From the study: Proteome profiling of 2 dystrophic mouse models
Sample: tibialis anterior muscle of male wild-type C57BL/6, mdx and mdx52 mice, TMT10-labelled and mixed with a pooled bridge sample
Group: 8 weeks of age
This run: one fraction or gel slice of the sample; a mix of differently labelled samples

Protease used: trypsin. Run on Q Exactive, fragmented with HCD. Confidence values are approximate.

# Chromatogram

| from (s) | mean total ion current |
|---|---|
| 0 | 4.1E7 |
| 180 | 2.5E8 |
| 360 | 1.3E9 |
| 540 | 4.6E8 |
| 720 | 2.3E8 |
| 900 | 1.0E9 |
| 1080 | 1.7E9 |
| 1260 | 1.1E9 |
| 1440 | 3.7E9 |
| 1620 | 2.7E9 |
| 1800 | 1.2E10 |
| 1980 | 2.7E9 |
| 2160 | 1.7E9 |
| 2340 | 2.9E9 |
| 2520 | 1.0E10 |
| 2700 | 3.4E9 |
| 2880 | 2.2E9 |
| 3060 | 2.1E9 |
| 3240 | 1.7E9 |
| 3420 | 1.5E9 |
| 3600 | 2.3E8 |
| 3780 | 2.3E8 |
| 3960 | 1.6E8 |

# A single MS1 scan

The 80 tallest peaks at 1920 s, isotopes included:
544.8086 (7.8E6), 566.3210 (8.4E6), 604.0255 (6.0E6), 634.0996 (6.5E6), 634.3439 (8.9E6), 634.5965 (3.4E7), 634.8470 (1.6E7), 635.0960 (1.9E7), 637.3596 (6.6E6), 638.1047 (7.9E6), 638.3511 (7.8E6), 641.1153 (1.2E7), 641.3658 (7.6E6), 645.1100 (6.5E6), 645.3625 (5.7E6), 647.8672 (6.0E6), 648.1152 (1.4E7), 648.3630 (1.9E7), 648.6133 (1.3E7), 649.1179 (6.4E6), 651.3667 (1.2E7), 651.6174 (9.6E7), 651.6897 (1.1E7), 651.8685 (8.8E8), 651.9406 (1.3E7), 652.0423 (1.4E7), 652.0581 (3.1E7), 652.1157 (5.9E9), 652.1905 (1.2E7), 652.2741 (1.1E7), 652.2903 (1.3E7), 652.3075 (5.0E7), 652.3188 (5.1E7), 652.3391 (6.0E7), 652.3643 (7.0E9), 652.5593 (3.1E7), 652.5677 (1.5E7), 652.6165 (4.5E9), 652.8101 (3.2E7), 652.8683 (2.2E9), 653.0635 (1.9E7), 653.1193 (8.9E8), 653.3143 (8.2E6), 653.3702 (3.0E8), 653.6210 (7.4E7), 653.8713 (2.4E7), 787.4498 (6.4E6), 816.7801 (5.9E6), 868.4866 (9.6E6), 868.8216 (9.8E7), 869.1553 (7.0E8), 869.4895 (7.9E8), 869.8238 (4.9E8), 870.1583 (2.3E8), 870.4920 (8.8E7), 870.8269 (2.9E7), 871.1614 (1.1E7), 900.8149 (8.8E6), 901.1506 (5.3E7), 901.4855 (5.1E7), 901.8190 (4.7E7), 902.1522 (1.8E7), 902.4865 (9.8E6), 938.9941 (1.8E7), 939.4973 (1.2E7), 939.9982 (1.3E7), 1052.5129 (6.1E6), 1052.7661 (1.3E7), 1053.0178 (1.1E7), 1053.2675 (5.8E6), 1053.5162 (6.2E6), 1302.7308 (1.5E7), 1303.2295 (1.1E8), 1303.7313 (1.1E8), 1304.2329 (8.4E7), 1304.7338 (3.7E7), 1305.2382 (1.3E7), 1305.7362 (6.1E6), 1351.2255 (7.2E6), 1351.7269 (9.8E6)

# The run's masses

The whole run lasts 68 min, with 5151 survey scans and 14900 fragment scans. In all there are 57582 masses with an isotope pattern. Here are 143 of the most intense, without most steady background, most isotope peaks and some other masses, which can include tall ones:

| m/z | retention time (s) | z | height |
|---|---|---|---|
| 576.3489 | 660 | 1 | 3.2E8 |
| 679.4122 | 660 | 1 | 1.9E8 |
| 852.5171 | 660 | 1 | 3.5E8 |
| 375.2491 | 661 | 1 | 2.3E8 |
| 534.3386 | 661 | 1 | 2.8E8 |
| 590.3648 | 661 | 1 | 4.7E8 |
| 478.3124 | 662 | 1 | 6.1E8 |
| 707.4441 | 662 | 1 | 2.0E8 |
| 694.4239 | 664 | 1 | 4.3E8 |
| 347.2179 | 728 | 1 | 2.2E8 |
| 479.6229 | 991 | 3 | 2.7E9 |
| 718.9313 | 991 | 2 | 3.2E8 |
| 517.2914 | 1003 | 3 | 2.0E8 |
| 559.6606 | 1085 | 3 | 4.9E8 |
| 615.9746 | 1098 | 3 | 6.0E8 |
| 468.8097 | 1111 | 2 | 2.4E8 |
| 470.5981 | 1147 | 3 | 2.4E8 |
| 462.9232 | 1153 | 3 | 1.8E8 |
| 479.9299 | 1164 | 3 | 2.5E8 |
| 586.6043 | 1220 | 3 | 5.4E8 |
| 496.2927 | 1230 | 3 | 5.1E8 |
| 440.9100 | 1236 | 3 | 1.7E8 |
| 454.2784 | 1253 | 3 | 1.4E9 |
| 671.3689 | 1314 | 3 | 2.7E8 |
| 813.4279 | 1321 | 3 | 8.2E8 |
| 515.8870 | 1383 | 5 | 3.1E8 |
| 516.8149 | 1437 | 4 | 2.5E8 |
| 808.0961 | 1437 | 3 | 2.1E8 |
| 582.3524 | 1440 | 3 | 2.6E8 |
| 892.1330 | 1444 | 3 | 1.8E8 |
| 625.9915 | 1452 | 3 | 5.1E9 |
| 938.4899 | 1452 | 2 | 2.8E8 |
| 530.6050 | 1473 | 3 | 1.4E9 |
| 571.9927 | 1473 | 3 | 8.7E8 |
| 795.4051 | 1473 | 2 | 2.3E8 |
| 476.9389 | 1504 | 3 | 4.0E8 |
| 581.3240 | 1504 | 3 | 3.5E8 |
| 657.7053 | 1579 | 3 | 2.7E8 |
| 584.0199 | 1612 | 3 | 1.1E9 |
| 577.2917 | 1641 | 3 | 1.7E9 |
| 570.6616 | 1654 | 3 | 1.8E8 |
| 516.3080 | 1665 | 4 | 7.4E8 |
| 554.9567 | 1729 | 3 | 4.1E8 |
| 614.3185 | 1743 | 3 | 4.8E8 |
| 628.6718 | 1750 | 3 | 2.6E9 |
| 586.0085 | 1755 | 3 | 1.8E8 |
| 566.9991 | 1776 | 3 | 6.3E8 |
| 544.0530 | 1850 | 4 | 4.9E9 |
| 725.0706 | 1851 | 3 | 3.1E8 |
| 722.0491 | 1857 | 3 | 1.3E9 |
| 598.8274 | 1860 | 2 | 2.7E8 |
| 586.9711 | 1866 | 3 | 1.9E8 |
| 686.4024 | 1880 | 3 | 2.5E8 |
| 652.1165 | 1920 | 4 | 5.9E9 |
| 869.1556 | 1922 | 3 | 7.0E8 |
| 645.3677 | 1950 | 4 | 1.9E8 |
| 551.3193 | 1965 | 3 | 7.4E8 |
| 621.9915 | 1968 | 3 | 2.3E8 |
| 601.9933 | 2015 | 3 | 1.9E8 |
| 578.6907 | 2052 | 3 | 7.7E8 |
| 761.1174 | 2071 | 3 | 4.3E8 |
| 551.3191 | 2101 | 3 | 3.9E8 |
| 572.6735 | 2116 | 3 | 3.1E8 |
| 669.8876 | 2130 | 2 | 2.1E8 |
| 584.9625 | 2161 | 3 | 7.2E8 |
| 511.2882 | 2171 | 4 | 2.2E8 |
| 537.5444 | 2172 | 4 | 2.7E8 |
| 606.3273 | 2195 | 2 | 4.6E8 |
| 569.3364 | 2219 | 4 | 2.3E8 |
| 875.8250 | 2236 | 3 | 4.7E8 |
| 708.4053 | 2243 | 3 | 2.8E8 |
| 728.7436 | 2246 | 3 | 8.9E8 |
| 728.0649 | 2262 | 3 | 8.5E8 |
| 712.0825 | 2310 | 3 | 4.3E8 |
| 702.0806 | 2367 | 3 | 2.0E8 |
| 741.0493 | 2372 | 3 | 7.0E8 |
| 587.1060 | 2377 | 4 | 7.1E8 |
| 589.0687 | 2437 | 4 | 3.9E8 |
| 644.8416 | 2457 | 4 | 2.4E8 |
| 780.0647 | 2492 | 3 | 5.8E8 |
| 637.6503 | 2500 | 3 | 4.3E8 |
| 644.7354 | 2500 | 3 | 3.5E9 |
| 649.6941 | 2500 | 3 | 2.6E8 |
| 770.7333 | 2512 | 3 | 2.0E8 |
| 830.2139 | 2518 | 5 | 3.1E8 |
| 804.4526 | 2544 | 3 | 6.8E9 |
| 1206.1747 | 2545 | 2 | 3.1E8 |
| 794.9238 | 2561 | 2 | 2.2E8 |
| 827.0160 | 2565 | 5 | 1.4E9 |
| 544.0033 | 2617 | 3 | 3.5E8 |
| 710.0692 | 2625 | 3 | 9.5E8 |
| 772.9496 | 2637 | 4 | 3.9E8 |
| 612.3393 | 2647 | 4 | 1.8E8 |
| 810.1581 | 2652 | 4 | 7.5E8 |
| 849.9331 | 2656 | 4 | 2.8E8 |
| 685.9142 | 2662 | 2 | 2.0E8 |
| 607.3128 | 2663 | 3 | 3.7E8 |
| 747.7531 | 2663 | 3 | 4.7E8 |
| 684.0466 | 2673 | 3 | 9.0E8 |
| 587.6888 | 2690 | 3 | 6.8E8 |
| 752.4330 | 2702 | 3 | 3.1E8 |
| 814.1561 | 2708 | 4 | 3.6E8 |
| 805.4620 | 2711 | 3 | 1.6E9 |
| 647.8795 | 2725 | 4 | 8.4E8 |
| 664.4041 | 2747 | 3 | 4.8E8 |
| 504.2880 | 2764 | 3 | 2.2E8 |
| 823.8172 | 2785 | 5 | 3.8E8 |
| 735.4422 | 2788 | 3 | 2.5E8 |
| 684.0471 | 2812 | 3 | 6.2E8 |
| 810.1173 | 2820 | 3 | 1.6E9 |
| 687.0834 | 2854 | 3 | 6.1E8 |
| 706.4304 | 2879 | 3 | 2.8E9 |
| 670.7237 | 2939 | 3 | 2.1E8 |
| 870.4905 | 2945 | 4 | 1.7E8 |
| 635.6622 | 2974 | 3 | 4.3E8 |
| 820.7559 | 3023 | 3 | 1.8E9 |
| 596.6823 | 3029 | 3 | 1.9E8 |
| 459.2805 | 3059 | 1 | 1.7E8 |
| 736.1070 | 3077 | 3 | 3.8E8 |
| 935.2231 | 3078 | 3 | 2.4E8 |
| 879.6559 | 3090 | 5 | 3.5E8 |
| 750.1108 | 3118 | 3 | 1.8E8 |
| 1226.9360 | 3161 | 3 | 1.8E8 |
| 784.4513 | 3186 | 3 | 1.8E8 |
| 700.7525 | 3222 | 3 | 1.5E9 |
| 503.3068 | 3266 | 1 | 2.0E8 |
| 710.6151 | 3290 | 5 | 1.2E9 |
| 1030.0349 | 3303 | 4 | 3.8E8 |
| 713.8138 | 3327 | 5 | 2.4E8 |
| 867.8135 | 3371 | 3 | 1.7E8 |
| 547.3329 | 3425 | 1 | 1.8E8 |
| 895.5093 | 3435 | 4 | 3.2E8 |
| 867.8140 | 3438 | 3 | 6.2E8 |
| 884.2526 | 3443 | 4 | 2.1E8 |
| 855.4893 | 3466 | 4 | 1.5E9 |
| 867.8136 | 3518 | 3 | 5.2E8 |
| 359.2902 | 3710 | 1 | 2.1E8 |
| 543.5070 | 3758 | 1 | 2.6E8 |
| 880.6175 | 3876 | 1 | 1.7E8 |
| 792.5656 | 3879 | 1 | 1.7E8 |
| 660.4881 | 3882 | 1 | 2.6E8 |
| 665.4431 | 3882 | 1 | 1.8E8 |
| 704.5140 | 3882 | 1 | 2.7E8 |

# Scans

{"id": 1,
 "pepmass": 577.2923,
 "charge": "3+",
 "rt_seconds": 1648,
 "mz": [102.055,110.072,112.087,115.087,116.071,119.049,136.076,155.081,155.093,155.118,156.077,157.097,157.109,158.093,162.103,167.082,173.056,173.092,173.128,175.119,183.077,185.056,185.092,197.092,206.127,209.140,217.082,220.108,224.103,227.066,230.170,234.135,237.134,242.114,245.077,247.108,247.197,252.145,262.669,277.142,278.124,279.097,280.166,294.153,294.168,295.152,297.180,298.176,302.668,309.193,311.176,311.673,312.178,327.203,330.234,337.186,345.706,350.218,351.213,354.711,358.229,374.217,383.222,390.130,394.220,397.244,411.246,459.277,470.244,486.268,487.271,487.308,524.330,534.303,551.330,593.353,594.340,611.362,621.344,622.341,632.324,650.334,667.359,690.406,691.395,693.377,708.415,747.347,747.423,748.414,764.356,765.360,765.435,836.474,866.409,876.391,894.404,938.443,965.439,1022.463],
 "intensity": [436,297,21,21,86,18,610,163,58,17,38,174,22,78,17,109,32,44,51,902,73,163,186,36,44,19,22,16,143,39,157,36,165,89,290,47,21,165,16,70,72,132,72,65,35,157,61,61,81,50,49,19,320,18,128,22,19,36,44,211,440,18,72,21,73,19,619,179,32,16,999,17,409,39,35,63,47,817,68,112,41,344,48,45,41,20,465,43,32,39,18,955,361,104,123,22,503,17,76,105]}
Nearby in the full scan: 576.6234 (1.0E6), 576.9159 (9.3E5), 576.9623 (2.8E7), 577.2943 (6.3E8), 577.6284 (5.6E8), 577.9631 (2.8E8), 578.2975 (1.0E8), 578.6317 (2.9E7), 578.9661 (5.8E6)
Candidate: (tmt)-QEYDEAGPSIVHR
Estimated confidence: 0.90
Source protein: Actin, alpha skeletal muscle (Acta1, P68134) (or a close relative)
Fragment matches:
| m/z | ion |
|---|---|
| 102.055 | Imm-E |
| 110.072 | Imm-H |
| 112.087 | Imm-R-NH3 |
| 136.076 | Imm-Y |
| 155.081 | internal GP |
| 157.097 | internal PS-CO |
| 157.109 | y1-H2O+ |
| 158.093 | y1-NH3+ |
| 167.082 | internal PS-H2O |
| 175.119 | y1+ |
| 185.092 | internal PS |
| 206.127 | y3++ |
| 209.140 | internal VH-CO |
| 217.082 | internal DE-CO |
| 224.103 | internal GPS-H2O |
| 227.066 | internal DE-H2O |
| 230.170 | intact tag |
| 237.134 | internal VH |
| 242.114 | internal GPS |
| 245.077 | internal DE |
| 262.669 | y4++ |
| 279.097 | internal YD |
| 280.166 | internal PSI-H2O |
| 294.168 | y2-H2O+ |
| 295.152 | y2-NH3+ |
| 297.180 | y5-H2O++ |
| 298.176 | internal PSI |
| 312.178 | y2+ |
| 330.234 | a1+ |
| 345.706 | y6-H2O++ |
| 350.218 | internal IVH |
| 354.711 | y6++ |
| 358.229 | b1+ |
| 374.217 | y7-H2O++ |
| 383.222 | y7++ |
| 394.220 | y3-NH3+ |
| 397.244 | internal PSIV |
| 411.246 | y3+ |
| 459.277 | a2+ |
| 470.244 | b2-NH3+ |
| 487.271 | b2+ |
| 524.330 | y4+ |
| 534.303 | internal PSIVH |
| 593.353 | y5-H2O+ |
| 594.340 | y5-NH3+ |
| 611.362 | y5+ |
| 622.341 | a3+ |
| 632.324 | b3-H2O+ |
| 650.334 | b3+ |
| 690.406 | y6-H2O+ |
| 691.395 | y6-NH3+ |
| 708.415 | y6+ |
| 747.347 | b4-H2O+ |
| 747.423 | y7-H2O+ |
| 748.414 | y7-NH3+ |
| 765.360 | b4+ |
| 765.435 | y7+ |
| 836.474 | y8+ |
| 866.409 | a5+ |
| 876.391 | b5-H2O+ |
| 894.404 | b5+ |
| 965.439 | b6+ |
| 1022.463 | b7+ |

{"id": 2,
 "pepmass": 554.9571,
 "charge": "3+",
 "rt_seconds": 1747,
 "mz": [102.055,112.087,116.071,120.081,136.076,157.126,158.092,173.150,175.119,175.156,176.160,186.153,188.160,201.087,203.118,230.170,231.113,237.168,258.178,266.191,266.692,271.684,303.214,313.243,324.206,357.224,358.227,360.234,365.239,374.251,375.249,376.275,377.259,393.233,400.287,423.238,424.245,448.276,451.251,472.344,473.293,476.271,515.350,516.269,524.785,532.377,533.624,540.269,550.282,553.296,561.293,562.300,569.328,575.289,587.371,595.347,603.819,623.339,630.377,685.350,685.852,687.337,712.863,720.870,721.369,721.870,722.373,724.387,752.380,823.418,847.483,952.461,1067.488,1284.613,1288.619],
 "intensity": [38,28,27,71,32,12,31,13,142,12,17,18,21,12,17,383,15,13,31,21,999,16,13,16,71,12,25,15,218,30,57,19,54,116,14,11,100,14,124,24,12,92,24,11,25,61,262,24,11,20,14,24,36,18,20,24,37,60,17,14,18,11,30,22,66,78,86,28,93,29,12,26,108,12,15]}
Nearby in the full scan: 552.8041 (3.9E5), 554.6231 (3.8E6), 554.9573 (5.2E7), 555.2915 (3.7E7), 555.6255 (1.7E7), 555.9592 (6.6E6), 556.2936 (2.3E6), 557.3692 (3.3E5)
Candidate: (tmt)-YM(ox)FEAEDK(tmt)R
Estimated confidence: 0.99
Source protein: Titin (Ttn, A2ASS6)
Fragment matches:
| m/z | ion |
|---|---|
| 102.055 | Imm-E |
| 112.087 | Imm-R-NH3 |
| 120.081 | Imm-F |
| 136.076 | Imm-Y |
| 158.092 | y1-NH3+ |
| 175.119 | y1+ |
| 201.087 | internal EA |
| 230.170 | intact tag |
| 258.178 | y2-NH3++ |
| 266.692 | y2++ |
| 324.206 | y3++ |
| 365.239 | a1+ |
| 393.233 | b1+ |
| 424.245 | y5++ |
| 473.293 | internal DK(tmt) |
| 476.271 | b2-CH4SO+ |
| 515.350 | y2-NH3+ |
| 532.377 | y2+ |
| 533.624 | p-CH4SO+++ |
| 540.269 | b2+ |
| 553.296 | y7-H2O++ |
| 562.300 | y7++ |
| 623.339 | b3-CH4SO+ |
| 630.377 | y3-NH3+ |
| 687.337 | b3+ |
| 752.380 | b4-CH4SO+ |
| 823.418 | b5-CH4SO+ |
| 847.483 | y5+ |
| 952.461 | b6-CH4SO+ |
| 1067.488 | b7-CH4SO+ |

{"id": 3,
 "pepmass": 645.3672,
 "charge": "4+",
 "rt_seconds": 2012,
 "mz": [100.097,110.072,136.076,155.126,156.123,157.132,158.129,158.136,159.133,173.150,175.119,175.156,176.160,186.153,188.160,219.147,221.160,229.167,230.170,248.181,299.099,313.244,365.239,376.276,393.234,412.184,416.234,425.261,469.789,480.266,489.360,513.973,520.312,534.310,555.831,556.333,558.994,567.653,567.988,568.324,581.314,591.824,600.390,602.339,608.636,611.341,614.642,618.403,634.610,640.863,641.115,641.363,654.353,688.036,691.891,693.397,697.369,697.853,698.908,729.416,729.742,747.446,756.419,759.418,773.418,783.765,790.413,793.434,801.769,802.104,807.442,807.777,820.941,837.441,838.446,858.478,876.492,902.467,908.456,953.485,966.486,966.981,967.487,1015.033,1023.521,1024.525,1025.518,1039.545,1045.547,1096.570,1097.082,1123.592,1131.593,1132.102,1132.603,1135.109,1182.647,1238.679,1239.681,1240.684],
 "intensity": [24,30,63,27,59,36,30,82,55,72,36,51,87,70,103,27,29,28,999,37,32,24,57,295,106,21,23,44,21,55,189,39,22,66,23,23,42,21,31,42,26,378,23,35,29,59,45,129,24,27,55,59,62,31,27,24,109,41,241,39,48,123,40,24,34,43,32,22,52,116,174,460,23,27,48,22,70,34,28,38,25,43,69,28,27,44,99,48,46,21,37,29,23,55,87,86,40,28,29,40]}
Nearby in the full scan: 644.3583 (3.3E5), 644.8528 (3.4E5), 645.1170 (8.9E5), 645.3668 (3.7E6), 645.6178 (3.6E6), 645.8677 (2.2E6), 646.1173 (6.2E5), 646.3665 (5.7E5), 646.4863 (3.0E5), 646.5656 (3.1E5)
Candidate: (tmt)-YSTK(tmt)EDK(tmt)YEEEIK(tmt)
Estimated confidence: 0.99
Source protein: Tropomyosin beta chain (Tpm2, P58774)
Fragment matches:
| m/z | ion |
|---|---|
| 136.076 | Imm-Y |
| 230.170 | intact tag |
| 365.239 | a1+ |
| 376.276 | y1+ |
| 393.234 | b1+ |
| 469.789 | b4++ |
| 480.266 | b2+ |
| 489.360 | y2+ |
| 513.973 | b7+++ |
| 534.310 | b5++ |
| 568.324 | b8+++ |
| 581.314 | b3+ |
| 591.824 | b6++ |
| 600.390 | y3-H2O+ |
| 602.339 | internal K(tmt)ED |
| 611.341 | b9+++ |
| 618.403 | y3+ |
| 640.863 | p-H2O++++ |
| 641.115 | p-NH3++++ |
| 641.363 | p-NH3++++ 13C |
| 654.353 | b10+++ |
| 697.369 | b11+++ |
| 698.908 | y7++ |
| 729.416 | y12+++ |
| 747.446 | y4+ |
| 756.419 | y8++ |
| 820.941 | y9++ |
| 858.478 | y5-H2O+ |
| 876.492 | y5+ |
| 1039.545 | y6+ |
| 1045.547 | b11++ |
| 1182.647 | b6+ |

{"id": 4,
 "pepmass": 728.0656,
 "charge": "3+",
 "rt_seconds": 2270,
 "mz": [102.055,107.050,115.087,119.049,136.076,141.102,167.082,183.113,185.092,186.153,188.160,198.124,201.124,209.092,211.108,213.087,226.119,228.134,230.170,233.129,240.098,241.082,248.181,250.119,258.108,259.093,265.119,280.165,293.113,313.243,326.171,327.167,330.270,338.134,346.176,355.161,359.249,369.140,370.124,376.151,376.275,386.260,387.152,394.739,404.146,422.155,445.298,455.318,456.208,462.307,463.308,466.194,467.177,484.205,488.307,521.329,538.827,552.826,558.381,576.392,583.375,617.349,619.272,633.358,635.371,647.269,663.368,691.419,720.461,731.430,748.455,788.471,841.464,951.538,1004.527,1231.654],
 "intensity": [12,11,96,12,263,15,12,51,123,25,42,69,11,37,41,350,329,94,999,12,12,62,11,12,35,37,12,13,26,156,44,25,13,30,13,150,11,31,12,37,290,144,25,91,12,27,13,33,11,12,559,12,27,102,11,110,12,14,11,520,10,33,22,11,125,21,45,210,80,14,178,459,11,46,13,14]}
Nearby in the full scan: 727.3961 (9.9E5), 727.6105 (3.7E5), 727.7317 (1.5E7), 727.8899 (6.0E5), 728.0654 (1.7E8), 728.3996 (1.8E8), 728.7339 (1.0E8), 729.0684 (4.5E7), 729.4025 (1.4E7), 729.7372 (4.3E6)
Candidate: LNYK(tmt)PQEEYPDLSK(tmt)
Estimated confidence: 0.99
Source protein: Creatine kinase M-type (Ckm, P07310)
Fragment matches:
| m/z | ion |
|---|---|
| 102.055 | Imm-E |
| 136.076 | Imm-Y |
| 183.113 | internal LS-H2O |
| 185.092 | internal PD-CO |
| 198.124 | internal PQ-CO |
| 201.124 | internal LS |
| 211.108 | b2-NH3+ |
| 213.087 | internal PD |
| 226.119 | internal PQ |
| 228.134 | b2+ |
| 230.170 | intact tag |
| 240.098 | internal QE-H2O |
| 241.082 | internal EE-H2O |
| 258.108 | internal QE |
| 259.093 | internal EE |
| 265.119 | internal EY-CO |
| 293.113 | internal EY |
| 326.171 | internal PDL |
| 355.161 | internal PQE |
| 359.249 | y1-NH3+ |
| 369.140 | internal QEE-H2O |
| 376.151 | internal YPD |
| 376.275 | y1+ |
| 387.152 | internal QEE |
| 394.739 | y5++ |
| 404.146 | internal EEY-H2O |
| 422.155 | internal EEY |
| 445.298 | y2-H2O+ |
| 455.318 | internal K(tmt)P |
| 463.308 | y2+ |
| 484.205 | internal PQEE |
| 521.329 | internal YK(tmt) |
| 558.381 | y3-H2O+ |
| 576.392 | y3+ |
| 583.375 | internal K(tmt)PQ |
| 635.371 | internal NYK(tmt) |
| 647.269 | internal PQEEY |
| 691.419 | y4+ |
| 720.461 | a4+ |
| 731.430 | b4-NH3+ |
| 748.455 | b4+ |
| 788.471 | y5+ |
| 951.538 | y6+ |
| 1231.654 | b8+ |

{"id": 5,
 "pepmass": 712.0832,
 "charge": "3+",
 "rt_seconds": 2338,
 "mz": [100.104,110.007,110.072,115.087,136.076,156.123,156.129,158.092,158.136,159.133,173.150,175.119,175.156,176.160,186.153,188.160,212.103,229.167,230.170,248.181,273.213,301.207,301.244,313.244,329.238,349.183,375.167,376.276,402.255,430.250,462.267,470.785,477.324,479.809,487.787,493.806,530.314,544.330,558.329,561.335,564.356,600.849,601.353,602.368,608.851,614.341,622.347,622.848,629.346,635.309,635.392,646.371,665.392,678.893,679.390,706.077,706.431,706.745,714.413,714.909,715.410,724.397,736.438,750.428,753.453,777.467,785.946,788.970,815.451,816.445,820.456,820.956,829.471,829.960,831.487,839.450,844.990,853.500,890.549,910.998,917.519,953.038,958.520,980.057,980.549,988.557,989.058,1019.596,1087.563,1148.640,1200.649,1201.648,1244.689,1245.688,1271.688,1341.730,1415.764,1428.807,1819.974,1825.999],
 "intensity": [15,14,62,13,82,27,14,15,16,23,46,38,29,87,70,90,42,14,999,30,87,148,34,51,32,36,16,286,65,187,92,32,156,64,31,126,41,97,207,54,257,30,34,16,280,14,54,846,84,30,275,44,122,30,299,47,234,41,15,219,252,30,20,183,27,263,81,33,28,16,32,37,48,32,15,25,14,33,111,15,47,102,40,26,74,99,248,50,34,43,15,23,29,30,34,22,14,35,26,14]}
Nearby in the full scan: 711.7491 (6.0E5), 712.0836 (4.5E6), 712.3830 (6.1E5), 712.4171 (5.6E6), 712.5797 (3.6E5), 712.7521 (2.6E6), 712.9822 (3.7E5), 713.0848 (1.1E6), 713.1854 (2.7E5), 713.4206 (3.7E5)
Candidate: (tmt)-AEQAK(tmt)EEIAAASTK(tmt)
Estimated confidence: 0.99
Source protein: Triadin (Trdn, E9Q9K5)
Fragment matches:
| m/z | ion |
|---|---|
| 230.170 | intact tag |
| 273.213 | a1+ |
| 301.207 | b1+ |
| 376.276 | y1+ |
| 402.255 | a2+ |
| 430.250 | b2+ |
| 477.324 | y2+ |
| 493.806 | b5++ |
| 530.314 | a3+ |
| 558.329 | b6++ |
| 564.356 | y3+ |
| 601.353 | a4+ |
| 614.341 | b7-NH3++ |
| 622.848 | b7++ |
| 629.346 | b4+ |
| 635.392 | y4+ |
| 679.390 | b8++ |
| 706.077 | p-H2O+++ |
| 706.431 | y5+ |
| 714.909 | b9++ |
| 715.410 | b9++ 13C |
| 750.428 | b10++ |
| 753.453 | y10++ |
| 777.467 | y6+ |
| 785.946 | b11++ |
| 788.970 | y11++ |
| 820.456 | b12-H2O++ |
| 820.956 | b12-NH3++ |
| 890.549 | y7+ |
| 917.519 | y13++ |
| 1019.596 | y8+ |
| 1148.640 | y9+ |
| 1244.689 | b7+ |
| 1245.688 | b7+ 13C |
| 1428.807 | b9+ |

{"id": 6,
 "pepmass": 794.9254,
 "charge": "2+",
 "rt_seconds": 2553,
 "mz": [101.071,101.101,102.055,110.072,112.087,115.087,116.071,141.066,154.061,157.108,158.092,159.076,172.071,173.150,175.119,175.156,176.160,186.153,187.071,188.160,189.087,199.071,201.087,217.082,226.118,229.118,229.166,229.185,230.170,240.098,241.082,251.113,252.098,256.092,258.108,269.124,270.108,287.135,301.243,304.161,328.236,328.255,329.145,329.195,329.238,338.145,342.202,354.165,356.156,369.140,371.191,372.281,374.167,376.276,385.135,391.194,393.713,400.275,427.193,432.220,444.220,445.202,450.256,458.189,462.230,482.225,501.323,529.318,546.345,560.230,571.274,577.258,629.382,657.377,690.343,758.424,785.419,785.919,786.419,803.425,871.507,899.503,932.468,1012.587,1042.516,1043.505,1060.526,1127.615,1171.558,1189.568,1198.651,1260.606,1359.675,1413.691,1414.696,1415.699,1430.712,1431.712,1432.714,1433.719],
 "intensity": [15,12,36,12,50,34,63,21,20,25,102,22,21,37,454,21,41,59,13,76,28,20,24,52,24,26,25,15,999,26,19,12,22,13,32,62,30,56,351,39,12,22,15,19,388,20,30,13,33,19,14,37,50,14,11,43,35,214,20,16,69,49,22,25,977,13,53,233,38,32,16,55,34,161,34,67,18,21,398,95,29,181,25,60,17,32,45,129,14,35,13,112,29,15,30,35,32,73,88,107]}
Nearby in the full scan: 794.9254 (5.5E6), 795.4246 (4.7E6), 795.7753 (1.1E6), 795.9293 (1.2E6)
Candidate: (tmt)-VAEQELLDASER
Estimated confidence: 0.99
Source protein: Myosin-4 (Myh4, Q5SX39)
Fragment matches:
| m/z | ion |
|---|---|
| 101.071 | Imm-Q |
| 102.055 | Imm-E |
| 112.087 | Imm-R-NH3 |
| 141.066 | internal AS-H2O |
| 157.108 | y1-H2O+ |
| 158.092 | y1-NH3+ |
| 159.076 | internal AS |
| 175.119 | y1+ |
| 187.071 | internal DA |
| 189.087 | internal SE-CO |
| 199.071 | internal SE-H2O |
| 201.087 | internal AE |
| 217.082 | internal SE |
| 229.118 | internal LD |
| 230.170 | intact tag |
| 240.098 | internal EQ-H2O |
| 258.108 | internal EQ |
| 287.135 | y2-NH3+ |
| 301.243 | a1+ |
| 304.161 | y2+ |
| 329.145 | internal AEQ |
| 329.238 | b1+ |
| 342.202 | internal LLD |
| 371.191 | internal QEL |
| 372.281 | a2+ |
| 374.167 | y3-NH3+ |
| 391.194 | y3+ |
| 400.275 | b2+ |
| 444.220 | y4-H2O+ |
| 445.202 | y4-NH3+ |
| 458.189 | internal AEQE |
| 462.230 | y4+ |
| 501.323 | a3+ |
| 529.318 | b3+ |
| 560.230 | y5-NH3+ |
| 577.258 | y5+ |
| 629.382 | a4+ |
| 657.377 | b4+ |
| 690.343 | y6+ |
| 758.424 | a5+ |
| 785.419 | y7-H2O+ |
| 785.919 | p-H2O++ |
| 786.419 | b5+ |
| 803.425 | y7+ |
| 871.507 | a6+ |
| 899.503 | b6+ |
| 932.468 | y8+ |
| 1012.587 | b7+ |
| 1042.516 | y9-H2O+ |
| 1043.505 | y9-NH3+ |
| 1060.526 | y9+ |
| 1127.615 | b8+ |
| 1171.558 | y10-H2O+ |
| 1189.568 | y10+ |
| 1198.651 | b9+ |
| 1260.606 | y11+ |

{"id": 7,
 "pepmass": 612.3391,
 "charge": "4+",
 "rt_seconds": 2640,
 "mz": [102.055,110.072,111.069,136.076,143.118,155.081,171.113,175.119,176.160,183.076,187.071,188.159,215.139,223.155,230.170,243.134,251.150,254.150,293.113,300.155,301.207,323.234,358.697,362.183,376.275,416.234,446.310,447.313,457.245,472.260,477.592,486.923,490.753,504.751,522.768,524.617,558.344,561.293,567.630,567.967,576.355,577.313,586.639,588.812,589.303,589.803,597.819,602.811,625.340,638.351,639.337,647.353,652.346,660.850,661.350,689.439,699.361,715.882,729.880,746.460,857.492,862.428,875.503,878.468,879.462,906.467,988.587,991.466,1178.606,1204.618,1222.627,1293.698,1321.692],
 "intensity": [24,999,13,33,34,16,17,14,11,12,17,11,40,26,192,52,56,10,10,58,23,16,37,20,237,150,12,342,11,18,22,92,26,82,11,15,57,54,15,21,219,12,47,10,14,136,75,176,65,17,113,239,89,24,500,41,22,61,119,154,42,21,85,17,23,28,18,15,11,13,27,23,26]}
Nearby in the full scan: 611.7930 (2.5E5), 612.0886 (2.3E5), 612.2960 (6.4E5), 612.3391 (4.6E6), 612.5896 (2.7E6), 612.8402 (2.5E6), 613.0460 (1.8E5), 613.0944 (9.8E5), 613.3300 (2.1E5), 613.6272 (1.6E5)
Candidate: (tmt)-ADSGRYELTVHLEGLEAK(tmt)
Estimated confidence: 0.99
Source protein: Myosin-binding protein H (Mybph, P70402)
Fragment matches:
| m/z | ion |
|---|---|
| 102.055 | Imm-E |
| 110.072 | Imm-H |
| 136.076 | Imm-Y |
| 143.118 | internal GL-CO |
| 171.113 | internal GL |
| 187.071 | internal EG |
| 215.139 | internal LT |
| 223.155 | internal HL-CO |
| 230.170 | intact tag |
| 243.134 | internal EL |
| 251.150 | internal HL |
| 293.113 | internal YE |
| 300.155 | internal LEG |
| 301.207 | b1+ |
| 358.697 | b5++ |
| 376.275 | y1+ |
| 416.234 | b2+ |
| 447.313 | y2+ |
| 486.923 | b11+++ |
| 504.751 | b7++ |
| 524.617 | b12+++ |
| 558.344 | y3-H2O+ |
| 561.293 | b8++ |
| 567.630 | b13+++ |
| 567.967 | b13+++ 13C |
| 576.355 | y3+ |
| 586.639 | b14+++ |
| 602.811 | b9-H2O++ |
| 652.346 | b10-H2O++ |
| 661.350 | b10++ |
| 689.439 | y4+ |
| 699.361 | b5-NH3+ |
| 729.880 | b11++ |
| 746.460 | y5+ |
| 857.492 | y6-H2O+ |
| 862.428 | b6-NH3+ |
| 875.503 | y6+ |
| 988.587 | y7+ |
| 991.466 | b7-NH3+ |
| 1204.618 | b9-H2O+ |
| 1222.627 | b9+ |
| 1293.698 | a10+ |
| 1321.692 | b10+ |

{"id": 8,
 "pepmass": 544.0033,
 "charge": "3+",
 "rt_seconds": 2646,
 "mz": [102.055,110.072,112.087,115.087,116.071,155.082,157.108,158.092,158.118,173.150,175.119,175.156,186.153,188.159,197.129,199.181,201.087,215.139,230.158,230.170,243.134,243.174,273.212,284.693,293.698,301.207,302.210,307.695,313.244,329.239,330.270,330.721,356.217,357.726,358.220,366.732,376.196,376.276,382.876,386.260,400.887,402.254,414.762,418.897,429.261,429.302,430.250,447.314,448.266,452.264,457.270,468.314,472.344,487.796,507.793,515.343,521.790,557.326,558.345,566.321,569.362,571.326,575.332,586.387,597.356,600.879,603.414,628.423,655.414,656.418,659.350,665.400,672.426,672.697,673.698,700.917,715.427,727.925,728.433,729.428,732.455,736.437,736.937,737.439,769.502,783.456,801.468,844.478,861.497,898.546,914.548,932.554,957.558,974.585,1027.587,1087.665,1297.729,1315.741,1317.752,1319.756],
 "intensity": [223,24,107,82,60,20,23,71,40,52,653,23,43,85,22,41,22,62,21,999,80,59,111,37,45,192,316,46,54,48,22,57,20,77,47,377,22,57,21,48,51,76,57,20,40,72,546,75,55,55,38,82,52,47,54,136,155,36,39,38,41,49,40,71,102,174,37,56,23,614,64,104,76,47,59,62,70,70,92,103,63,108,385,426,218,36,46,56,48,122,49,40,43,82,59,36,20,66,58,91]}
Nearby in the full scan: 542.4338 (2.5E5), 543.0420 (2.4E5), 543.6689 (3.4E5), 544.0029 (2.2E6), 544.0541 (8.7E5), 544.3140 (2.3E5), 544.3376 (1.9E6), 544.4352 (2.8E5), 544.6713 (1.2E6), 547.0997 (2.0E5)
Candidate: (tmt)-AELLLEEAK(tmt)R
Estimated confidence: 0.99
Source protein: Laminin subunit beta-1 (Lamb1, P02469)
Fragment matches:
| m/z | ion |
|---|---|
| 102.055 | Imm-E |
| 112.087 | Imm-R-NH3 |
| 157.108 | y1-H2O+ |
| 158.092 | y1-NH3+ |
| 175.119 | y1+ |
| 201.087 | internal EA |
| 215.139 | internal EL-CO |
| 230.170 | intact tag |
| 243.134 | internal EL |
| 273.212 | a1+ |
| 293.698 | y3-NH3++ |
| 301.207 | b1+ |
| 302.210 | y3++ |
| 356.217 | internal ELL |
| 357.726 | y4-H2O++ |
| 358.220 | y4-NH3++ |
| 366.732 | y4++ |
| 402.254 | a2+ |
| 429.302 | internal AK(tmt) |
| 430.250 | b2+ |
| 487.796 | y6++ |
| 515.343 | a3+ |
| 558.345 | internal EAK(tmt) |
| 586.387 | y3-NH3+ |
| 600.879 | y8++ |
| 603.414 | y3+ |
| 628.423 | a4+ |
| 656.418 | b4+ |
| 665.400 | y9++ |
| 715.427 | y4-NH3+ |
| 732.455 | y4+ |
| 769.502 | b5+ |
| 844.478 | y5-NH3+ |
| 861.497 | y5+ |
| 898.546 | b6+ |
| 957.558 | y6-NH3+ |
| 974.585 | y6+ |
| 1027.587 | b7+ |
| 1087.665 | y7+ |

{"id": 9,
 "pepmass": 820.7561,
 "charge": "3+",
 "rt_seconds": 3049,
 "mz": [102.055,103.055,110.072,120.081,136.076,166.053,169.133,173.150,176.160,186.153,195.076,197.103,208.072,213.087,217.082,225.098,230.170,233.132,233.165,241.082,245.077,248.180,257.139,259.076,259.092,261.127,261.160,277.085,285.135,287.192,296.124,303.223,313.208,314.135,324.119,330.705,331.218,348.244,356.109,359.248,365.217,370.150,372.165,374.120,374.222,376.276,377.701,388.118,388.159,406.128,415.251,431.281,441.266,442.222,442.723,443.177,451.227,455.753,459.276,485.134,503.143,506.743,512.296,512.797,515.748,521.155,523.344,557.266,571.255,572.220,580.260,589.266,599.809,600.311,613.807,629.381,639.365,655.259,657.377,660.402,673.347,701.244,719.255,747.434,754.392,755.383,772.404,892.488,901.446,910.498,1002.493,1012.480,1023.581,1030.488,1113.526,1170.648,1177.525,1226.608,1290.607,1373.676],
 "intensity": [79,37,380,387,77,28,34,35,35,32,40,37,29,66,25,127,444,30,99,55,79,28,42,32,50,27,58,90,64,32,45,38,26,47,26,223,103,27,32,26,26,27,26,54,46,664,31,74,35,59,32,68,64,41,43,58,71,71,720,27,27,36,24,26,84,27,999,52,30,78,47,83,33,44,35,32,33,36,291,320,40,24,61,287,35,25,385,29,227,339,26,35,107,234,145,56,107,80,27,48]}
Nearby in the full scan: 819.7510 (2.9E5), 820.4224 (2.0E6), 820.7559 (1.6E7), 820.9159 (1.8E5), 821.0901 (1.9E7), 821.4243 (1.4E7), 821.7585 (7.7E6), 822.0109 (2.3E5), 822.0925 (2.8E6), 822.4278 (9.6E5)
Candidate: (tmt)-TQPTDEEM(ox)LFIYSHFK(tmt)
Estimated confidence: 0.99
Source protein: Acyl-CoA-binding protein (Dbi, P31786)
Fragment matches:
| m/z | ion |
|---|---|
| 102.055 | Imm-E |
| 110.072 | Imm-H |
| 120.081 | Imm-F |
| 136.076 | Imm-Y |
| 197.103 | internal SH-CO |
| 217.082 | internal TD |
| 225.098 | internal SH |
| 230.170 | intact tag |
| 233.132 | internal M(ox)L-CO |
| 233.165 | internal LF-CO |
| 241.082 | internal EE-H2O |
| 245.077 | internal DE |
| 257.139 | internal HF-CO |
| 259.076 | internal EM(ox)-H2O |
| 259.092 | internal EE |
| 261.127 | internal M(ox)L |
| 261.160 | internal LF |
| 277.085 | internal EM(ox) |
| 285.135 | internal HF |
| 296.124 | internal PTD-H2O |
| 303.223 | a1+ |
| 314.135 | internal PTD |
| 330.705 | y3++ |
| 331.218 | b1+ |
| 356.109 | internal DEE-H2O |
| 359.248 | y1-NH3+ |
| 365.217 | y4-H2O++ |
| 370.150 | internal YSH-H2O |
| 372.165 | internal SHF |
| 374.120 | internal DEE |
| 374.222 | y4++ |
| 376.276 | y1+ |
| 388.118 | internal EEM(ox)-H2O |
| 388.159 | internal YSH |
| 406.128 | internal EEM(ox) |
| 431.281 | a2+ |
| 441.266 | b2-H2O+ |
| 443.177 | internal PTDE |
| 455.753 | y5++ |
| 459.276 | b2+ |
| 512.296 | y6++ |
| 512.797 | y6++ 13C |
| 521.155 | internal DEEM(ox) |
| 523.344 | y2+ |
| 572.220 | internal PTDEE |
| 629.381 | a4+ |
| 639.365 | b4-H2O+ |
| 657.377 | b4+ |
| 660.402 | y3+ |
| 719.255 | internal PTDEEM(ox) |
| 747.434 | y4+ |
| 754.392 | b5-H2O+ |
| 755.383 | b5-NH3+ |
| 772.404 | b5+ |
| 892.488 | y5-H2O+ |
| 901.446 | b6+ |
| 910.498 | y5+ |
| 1002.493 | a7+ |
| 1012.480 | b7-H2O+ |
| 1023.581 | y6+ |
| 1030.488 | b7+ |
| 1113.526 | b8-CH4SO+ |
| 1170.648 | y7+ |
| 1177.525 | b8+ |
| 1226.608 | b9-CH4SO+ |
| 1290.607 | b9+ |
| 1373.676 | b10-CH4SO+ |

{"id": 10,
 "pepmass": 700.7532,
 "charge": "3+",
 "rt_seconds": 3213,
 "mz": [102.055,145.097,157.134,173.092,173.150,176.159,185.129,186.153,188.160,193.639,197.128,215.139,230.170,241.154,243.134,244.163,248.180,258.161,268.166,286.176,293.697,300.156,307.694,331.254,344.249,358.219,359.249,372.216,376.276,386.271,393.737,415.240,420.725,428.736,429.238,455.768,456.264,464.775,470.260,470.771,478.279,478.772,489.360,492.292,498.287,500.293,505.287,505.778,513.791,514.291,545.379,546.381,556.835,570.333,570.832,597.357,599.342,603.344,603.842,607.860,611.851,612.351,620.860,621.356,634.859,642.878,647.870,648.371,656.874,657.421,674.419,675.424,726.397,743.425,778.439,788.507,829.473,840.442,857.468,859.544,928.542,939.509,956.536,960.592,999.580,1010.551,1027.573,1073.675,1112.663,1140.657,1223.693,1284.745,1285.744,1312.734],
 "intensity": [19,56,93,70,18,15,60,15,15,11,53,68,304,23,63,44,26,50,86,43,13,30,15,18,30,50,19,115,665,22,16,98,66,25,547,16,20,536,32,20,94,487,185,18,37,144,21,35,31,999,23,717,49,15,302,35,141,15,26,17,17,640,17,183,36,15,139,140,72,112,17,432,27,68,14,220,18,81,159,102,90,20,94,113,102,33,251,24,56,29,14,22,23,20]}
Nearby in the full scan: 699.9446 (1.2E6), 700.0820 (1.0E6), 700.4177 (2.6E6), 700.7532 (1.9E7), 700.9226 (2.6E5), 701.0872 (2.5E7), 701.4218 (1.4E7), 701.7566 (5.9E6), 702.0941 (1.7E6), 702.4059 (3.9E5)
Candidate: (tmt)-REVENVAITALEGLK(tmt)
Estimated confidence: 0.99
Source protein: Creatine kinase S-type, mitochondrial (Ckmt2, Q6P8J7)
Fragment matches:
| m/z | ion |
|---|---|
| 102.055 | Imm-E |
| 145.097 | internal TA-CO |
| 157.134 | internal AI-CO |
| 173.092 | internal TA |
| 185.129 | internal AI |
| 193.639 | b1++ |
| 197.128 | internal IT-H2O |
| 215.139 | internal IT |
| 230.170 | intact tag |
| 243.134 | internal LE |
| 258.161 | b2++ |
| 268.166 | internal AIT-H2O |
| 286.176 | internal AIT |
| 300.156 | internal LEG |
| 307.694 | b3++ |
| 359.249 | y1-NH3+ |
| 372.216 | b4++ |
| 376.276 | y1+ |
| 386.271 | b1+ |
| 420.725 | b5-NH3++ |
| 429.238 | b5++ |
| 470.260 | b6-NH3++ |
| 478.772 | b6++ |
| 489.360 | y2+ |
| 498.287 | b2-NH3+ |
| 505.287 | b7-H2O++ |
| 505.778 | b7-NH3++ |
| 514.291 | b7++ |
| 546.381 | y3+ |
| 570.832 | b8++ |
| 597.357 | b3-NH3+ |
| 612.351 | b9-H2O++ |
| 621.356 | b9++ |
| 647.870 | b10-H2O++ |
| 648.371 | b10-H2O++ 13C |
| 656.874 | b10++ |
| 675.424 | y4+ |
| 726.397 | b4-NH3+ |
| 743.425 | b4+ |
| 788.507 | y5+ |
| 829.473 | a5+ |
| 840.442 | b5-NH3+ |
| 857.468 | b5+ |
| 859.544 | y6+ |
| 928.542 | a6+ |
| 939.509 | b6-NH3+ |
| 956.536 | b6+ |
| 960.592 | y7+ |
| 999.580 | a7+ |
| 1010.551 | b7-NH3+ |
| 1027.573 | b7+ |
| 1073.675 | y8+ |
| 1112.663 | a8+ |
| 1140.657 | b8+ |
| 1223.693 | b9-H2O+ |
| 1284.745 | a10+ |
| 1285.744 | a10+ 13C |
| 1312.734 | b10+ |

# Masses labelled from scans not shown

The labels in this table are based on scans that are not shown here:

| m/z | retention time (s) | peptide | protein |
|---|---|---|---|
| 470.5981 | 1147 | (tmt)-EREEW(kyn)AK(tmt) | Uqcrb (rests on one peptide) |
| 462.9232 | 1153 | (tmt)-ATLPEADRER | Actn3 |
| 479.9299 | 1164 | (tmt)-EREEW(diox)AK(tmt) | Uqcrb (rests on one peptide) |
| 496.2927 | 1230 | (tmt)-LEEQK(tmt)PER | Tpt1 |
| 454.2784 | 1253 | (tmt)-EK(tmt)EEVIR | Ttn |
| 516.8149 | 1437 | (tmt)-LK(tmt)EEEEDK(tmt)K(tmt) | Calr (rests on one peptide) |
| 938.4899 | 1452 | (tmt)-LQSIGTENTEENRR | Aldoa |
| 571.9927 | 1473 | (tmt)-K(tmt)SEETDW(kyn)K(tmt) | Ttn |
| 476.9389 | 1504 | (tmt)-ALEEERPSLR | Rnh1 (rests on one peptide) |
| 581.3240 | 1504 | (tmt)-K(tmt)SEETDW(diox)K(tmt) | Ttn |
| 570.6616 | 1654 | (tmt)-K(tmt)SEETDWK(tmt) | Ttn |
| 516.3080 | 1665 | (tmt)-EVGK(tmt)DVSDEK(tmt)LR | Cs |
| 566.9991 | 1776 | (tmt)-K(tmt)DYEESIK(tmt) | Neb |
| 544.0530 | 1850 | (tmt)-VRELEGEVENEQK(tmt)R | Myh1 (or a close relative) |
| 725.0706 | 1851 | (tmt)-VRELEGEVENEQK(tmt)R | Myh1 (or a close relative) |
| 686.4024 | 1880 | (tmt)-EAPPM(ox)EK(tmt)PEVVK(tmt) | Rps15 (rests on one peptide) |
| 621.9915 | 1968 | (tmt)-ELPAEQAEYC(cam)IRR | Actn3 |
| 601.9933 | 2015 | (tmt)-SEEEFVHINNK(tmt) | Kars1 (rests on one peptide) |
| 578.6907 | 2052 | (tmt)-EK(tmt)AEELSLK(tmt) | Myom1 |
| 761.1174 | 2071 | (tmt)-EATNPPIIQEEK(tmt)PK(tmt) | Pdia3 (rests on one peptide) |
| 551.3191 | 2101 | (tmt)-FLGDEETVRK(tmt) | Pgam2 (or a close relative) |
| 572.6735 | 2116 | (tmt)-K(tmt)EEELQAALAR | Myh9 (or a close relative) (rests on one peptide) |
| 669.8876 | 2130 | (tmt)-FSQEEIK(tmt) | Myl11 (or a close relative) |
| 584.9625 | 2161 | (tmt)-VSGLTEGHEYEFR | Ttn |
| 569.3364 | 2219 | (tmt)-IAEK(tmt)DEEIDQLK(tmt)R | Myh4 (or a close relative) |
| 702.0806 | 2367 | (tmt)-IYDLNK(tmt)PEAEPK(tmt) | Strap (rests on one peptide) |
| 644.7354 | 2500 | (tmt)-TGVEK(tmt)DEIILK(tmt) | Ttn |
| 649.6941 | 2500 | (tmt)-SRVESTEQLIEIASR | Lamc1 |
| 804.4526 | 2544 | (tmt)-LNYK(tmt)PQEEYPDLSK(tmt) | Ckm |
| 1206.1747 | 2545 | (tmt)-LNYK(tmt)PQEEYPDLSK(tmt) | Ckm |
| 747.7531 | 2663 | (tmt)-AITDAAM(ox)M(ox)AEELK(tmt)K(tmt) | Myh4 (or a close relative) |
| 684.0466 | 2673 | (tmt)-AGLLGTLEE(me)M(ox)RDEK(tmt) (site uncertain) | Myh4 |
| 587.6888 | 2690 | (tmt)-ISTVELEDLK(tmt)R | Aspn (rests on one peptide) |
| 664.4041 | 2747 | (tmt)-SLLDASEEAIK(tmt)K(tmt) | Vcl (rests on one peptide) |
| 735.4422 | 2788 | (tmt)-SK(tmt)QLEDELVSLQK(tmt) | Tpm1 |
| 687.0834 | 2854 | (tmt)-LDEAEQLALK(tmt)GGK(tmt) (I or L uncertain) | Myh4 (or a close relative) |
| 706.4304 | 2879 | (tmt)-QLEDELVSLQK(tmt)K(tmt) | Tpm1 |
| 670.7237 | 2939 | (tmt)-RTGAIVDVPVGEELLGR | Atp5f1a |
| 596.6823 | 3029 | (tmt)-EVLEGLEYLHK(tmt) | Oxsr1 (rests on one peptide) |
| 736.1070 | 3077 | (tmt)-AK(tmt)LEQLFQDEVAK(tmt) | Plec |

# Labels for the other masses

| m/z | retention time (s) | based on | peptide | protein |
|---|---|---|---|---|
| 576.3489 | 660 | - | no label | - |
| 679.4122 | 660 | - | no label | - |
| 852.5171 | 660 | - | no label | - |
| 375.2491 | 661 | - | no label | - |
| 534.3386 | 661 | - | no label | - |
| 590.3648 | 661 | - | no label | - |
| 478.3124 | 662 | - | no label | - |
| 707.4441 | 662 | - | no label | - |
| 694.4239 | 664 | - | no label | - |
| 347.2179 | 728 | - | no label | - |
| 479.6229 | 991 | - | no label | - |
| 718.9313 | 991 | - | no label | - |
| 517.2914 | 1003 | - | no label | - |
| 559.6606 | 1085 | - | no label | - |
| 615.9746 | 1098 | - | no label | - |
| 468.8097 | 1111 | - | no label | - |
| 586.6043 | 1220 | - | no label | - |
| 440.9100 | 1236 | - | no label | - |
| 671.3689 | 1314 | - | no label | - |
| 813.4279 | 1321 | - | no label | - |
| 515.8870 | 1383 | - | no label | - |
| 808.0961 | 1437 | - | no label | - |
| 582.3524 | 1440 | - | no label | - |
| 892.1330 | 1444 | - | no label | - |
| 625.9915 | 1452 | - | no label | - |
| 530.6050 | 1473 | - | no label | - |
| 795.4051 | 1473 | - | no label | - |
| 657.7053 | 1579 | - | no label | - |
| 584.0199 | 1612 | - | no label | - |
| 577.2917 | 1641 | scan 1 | (tmt)-QEYDEAGPSIVHR | Acta1 (or a close relative) |
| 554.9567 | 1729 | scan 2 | (tmt)-YM(ox)FEAEDK(tmt)R | Ttn |
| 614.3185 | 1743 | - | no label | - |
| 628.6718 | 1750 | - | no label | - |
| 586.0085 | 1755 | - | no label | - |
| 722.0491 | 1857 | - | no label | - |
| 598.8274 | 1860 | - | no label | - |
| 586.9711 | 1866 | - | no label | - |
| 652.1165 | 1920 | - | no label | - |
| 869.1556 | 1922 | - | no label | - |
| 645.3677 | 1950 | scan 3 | (tmt)-YSTK(tmt)EDK(tmt)YEEEIK(tmt) | Tpm2 |
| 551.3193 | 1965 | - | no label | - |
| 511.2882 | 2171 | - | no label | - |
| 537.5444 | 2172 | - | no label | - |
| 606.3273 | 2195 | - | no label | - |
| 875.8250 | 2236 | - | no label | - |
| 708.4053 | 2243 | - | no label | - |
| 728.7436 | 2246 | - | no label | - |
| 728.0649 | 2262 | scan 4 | LNYK(tmt)PQEEYPDLSK(tmt) | Ckm |
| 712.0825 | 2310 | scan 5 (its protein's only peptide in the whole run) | (tmt)-AEQAK(tmt)EEIAAASTK(tmt) | Trdn (rests on one peptide) |
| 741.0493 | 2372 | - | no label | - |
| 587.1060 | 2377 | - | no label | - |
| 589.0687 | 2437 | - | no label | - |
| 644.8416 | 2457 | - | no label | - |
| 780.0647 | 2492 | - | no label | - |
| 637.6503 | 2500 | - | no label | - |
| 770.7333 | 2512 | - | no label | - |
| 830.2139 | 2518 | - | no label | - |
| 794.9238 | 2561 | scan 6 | (tmt)-VAEQELLDASER | Myh4 |
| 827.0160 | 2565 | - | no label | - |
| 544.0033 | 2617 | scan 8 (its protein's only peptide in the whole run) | (tmt)-AELLLEEAK(tmt)R | Lamb1 (rests on one peptide) |
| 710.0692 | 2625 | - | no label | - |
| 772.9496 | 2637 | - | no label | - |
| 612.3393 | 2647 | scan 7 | (tmt)-ADSGRYELTVHLEGLEAK(tmt) | Mybph |
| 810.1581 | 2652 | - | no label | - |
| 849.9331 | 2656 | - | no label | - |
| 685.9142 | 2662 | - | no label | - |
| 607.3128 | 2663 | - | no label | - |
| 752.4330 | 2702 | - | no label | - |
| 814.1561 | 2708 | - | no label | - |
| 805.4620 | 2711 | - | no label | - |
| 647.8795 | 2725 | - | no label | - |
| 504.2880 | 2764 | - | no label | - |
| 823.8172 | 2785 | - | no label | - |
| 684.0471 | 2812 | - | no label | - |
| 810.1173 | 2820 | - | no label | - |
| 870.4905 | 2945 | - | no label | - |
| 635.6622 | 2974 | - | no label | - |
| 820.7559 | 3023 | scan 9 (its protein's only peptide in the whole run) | (tmt)-TQPTDEEM(ox)LFIYSHFK(tmt) | Dbi (rests on one peptide) |
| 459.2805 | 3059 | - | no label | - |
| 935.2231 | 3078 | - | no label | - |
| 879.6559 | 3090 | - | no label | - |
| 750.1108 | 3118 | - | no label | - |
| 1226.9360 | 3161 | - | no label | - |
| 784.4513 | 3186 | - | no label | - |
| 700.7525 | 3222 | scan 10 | (tmt)-REVENVAITALEGLK(tmt) | Ckmt2 |
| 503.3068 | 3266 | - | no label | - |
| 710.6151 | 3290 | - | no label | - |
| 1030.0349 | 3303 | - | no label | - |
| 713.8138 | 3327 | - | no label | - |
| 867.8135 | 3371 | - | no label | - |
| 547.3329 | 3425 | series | probably an ethoxylated polymer, in a series with steps of C2H4O | - |
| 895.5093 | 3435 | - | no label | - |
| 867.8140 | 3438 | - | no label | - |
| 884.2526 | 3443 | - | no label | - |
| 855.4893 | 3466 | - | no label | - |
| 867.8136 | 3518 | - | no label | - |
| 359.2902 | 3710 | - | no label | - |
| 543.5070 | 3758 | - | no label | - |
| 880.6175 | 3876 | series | probably an ethoxylated polymer, in a series with steps of C2H4O | - |
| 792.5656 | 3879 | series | probably an ethoxylated polymer, in a series with steps of C2H4O | - |
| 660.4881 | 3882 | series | probably an ethoxylated polymer, in a series with steps of C2H4O | - |
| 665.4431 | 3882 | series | probably an ethoxylated polymer, in a series with steps of C2H4O | - |
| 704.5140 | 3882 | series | probably an ethoxylated polymer, in a series with steps of C2H4O | - |

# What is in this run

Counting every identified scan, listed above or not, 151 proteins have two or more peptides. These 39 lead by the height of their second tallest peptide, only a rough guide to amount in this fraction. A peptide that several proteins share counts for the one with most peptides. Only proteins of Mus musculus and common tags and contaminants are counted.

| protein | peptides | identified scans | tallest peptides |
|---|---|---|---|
| Titin (Ttn, A2ASS6) | 140 | 205 | 3.5E9 1.4E9 8.7E8 |
| Myosin-4 (Myh4, Q5SX39) | 89 | 147 | 1.0E9 9.0E8 6.1E8 |
| Tropomyosin alpha-1 chain (Tpm1, P58771) | 25 | 58 | 2.8E9 2.5E8 1.6E8 |
| Alpha-actinin-3 (Actn3, O88990) | 19 | 28 | 2.3E8 1.8E8 1.0E8 |
| Laminin subunit gamma-1 (Lamc1, P02468) | 2 | 4 | 2.6E8 1.5E8 |
| Myosin regulatory light chain 11 (Myl11, P97457) | 13 | 19 | 2.1E8 1.2E8 9.7E7 |
| Nebulin (Neb, A0A571BF58) | 44 | 54 | 6.3E8 9.1E7 8.4E7 |
| Actin, alpha skeletal muscle (Acta1, P68134) | 18 | 32 | 1.7E9 8.9E7 6.9E7 |
| Myosin-1 (Myh1, Q5SX40) | 33 | 65 | 4.9E9 5.8E7 3.3E7 |
| Myosin light chain 1/3, skeletal muscle isoform (Myl1, P05977) | 12 | 15 | 7.5E7 5.6E7 3.4E7 |
| 2-oxoglutarate dehydrogenase complex component E1 (Ogdh, Q60597) | 5 | 7 | 5.4E7 5.1E7 3.8E6 |
| Myosin-2 (Myh2, G3UW82) | 6 | 8 | 6.4E7 4.6E7 1.3E7 |
| Cardiomyopathy-associated protein 5 (Cmya5, E9QLJ0) | 5 | 6 | 6.5E7 4.6E7 4.5E6 |
| Fructose-bisphosphate aldolase A (Aldoa, P05064) | 14 | 23 | 2.8E8 4.0E7 2.3E7 |
| Parvalbumin alpha (Pvalb, P32848) | 6 | 7 | 1.1E8 3.6E7 7.2E6 |
| Heterogeneous nuclear ribonucleoprotein A1 (Hnrnpa1, P49312) | 2 | 3 | 1.0E8 3.6E7 |
| Tropomyosin beta chain (Tpm2, P58774) | 14 | 16 | 1.9E8 3.5E7 2.0E7 |
| Dystrophin (Dmd, P11531) | 4 | 5 | 5.4E7 3.3E7 5.3E6 |
| Tyrosine--tRNA ligase, cytoplasmic (Yars1, Q91WQ3) | 2 | 4 | 1.0E8 3.0E7 |
| Prelamin-A/C (Lmna, P48678) | 5 | 7 | 4.0E7 2.6E7 2.9E6 |
| Sarcoplasmic/endoplasmic reticulum calcium ATPase 1 (Atp2a1, Q8R429) | 17 | 24 | 3.6E7 2.2E7 2.1E7 |
| ATP-dependent 6-phosphofructokinase, muscle type (Pfkm, P47857) | 3 | 11 | 1.1E8 2.0E7 9.5E5 |
| Plectin (Plec, Q9QXS1) | 13 | 15 | 3.8E8 1.9E7 1.7E7 |
| Myomesin 2 (Myom2, Q14BI5) | 10 | 11 | 3.1E7 1.7E7 9.5E6 |
| Alpha-actinin-2 (Actn2, Q9JI91) | 10 | 13 | 1.2E8 1.6E7 1.5E7 |
| CAP-Gly domain-containing linker protein 1 (Clip1, Q922J3) | 5 | 5 | 4.5E7 1.6E7 7.6E6 |
| Troponin I, fast skeletal muscle (Tnni2, P13412) | 8 | 9 | 2.2E7 1.5E7 7.2E6 |
| Creatine kinase M-type (Ckm, P07310) | 14 | 31 | 8.5E8 1.4E7 1.3E7 |
| Albumin (Alb, P07724) | 13 | 13 | 1.6E7 1.4E7 1.3E7 |
| Phosphoglycerate mutase 2 (Pgam2, O70250) | 7 | 10 | 3.9E8 1.4E7 1.3E7 |
| Glycogen phosphorylase, muscle form (Pygm, Q9WUB3) | 16 | 17 | 1.2E7 1.2E7 1.1E7 |
| Beta-enolase (Eno3, P21550) | 10 | 10 | 2.1E7 1.2E7 8.0E6 |
| Cytoplasmic dynein 1 heavy chain 1 (Dync1h1, Q9JHU4) | 3 | 6 | 3.1E7 1.2E7 2.0E6 |
| Myosin-binding protein C, slow-type (Mybpc1, A0A571BEN1) | 9 | 12 | 3.0E7 1.0E7 8.0E6 |
| Pyruvate kinase PKM (Pkm, P52480) | 6 | 6 | 2.2E7 1.0E7 4.5E6 |
| L-lactate dehydrogenase A chain (Ldha, P06151) | 4 | 4 | 1.1E7 9.7E6 3.3E6 |
| Malate dehydrogenase, mitochondrial (Mdh2, P08249) | 6 | 6 | 1.2E7 9.6E6 5.8E6 |
| Transitional endoplasmic reticulum ATPase (Vcp, Q01853) | 5 | 6 | 8.9E6 8.4E6 2.3E6 |
| Myosin-binding protein C, fast-type (Mybpc2, Q5XKE0) | 13 | 15 | 1.7E7 8.3E6 4.2E6 |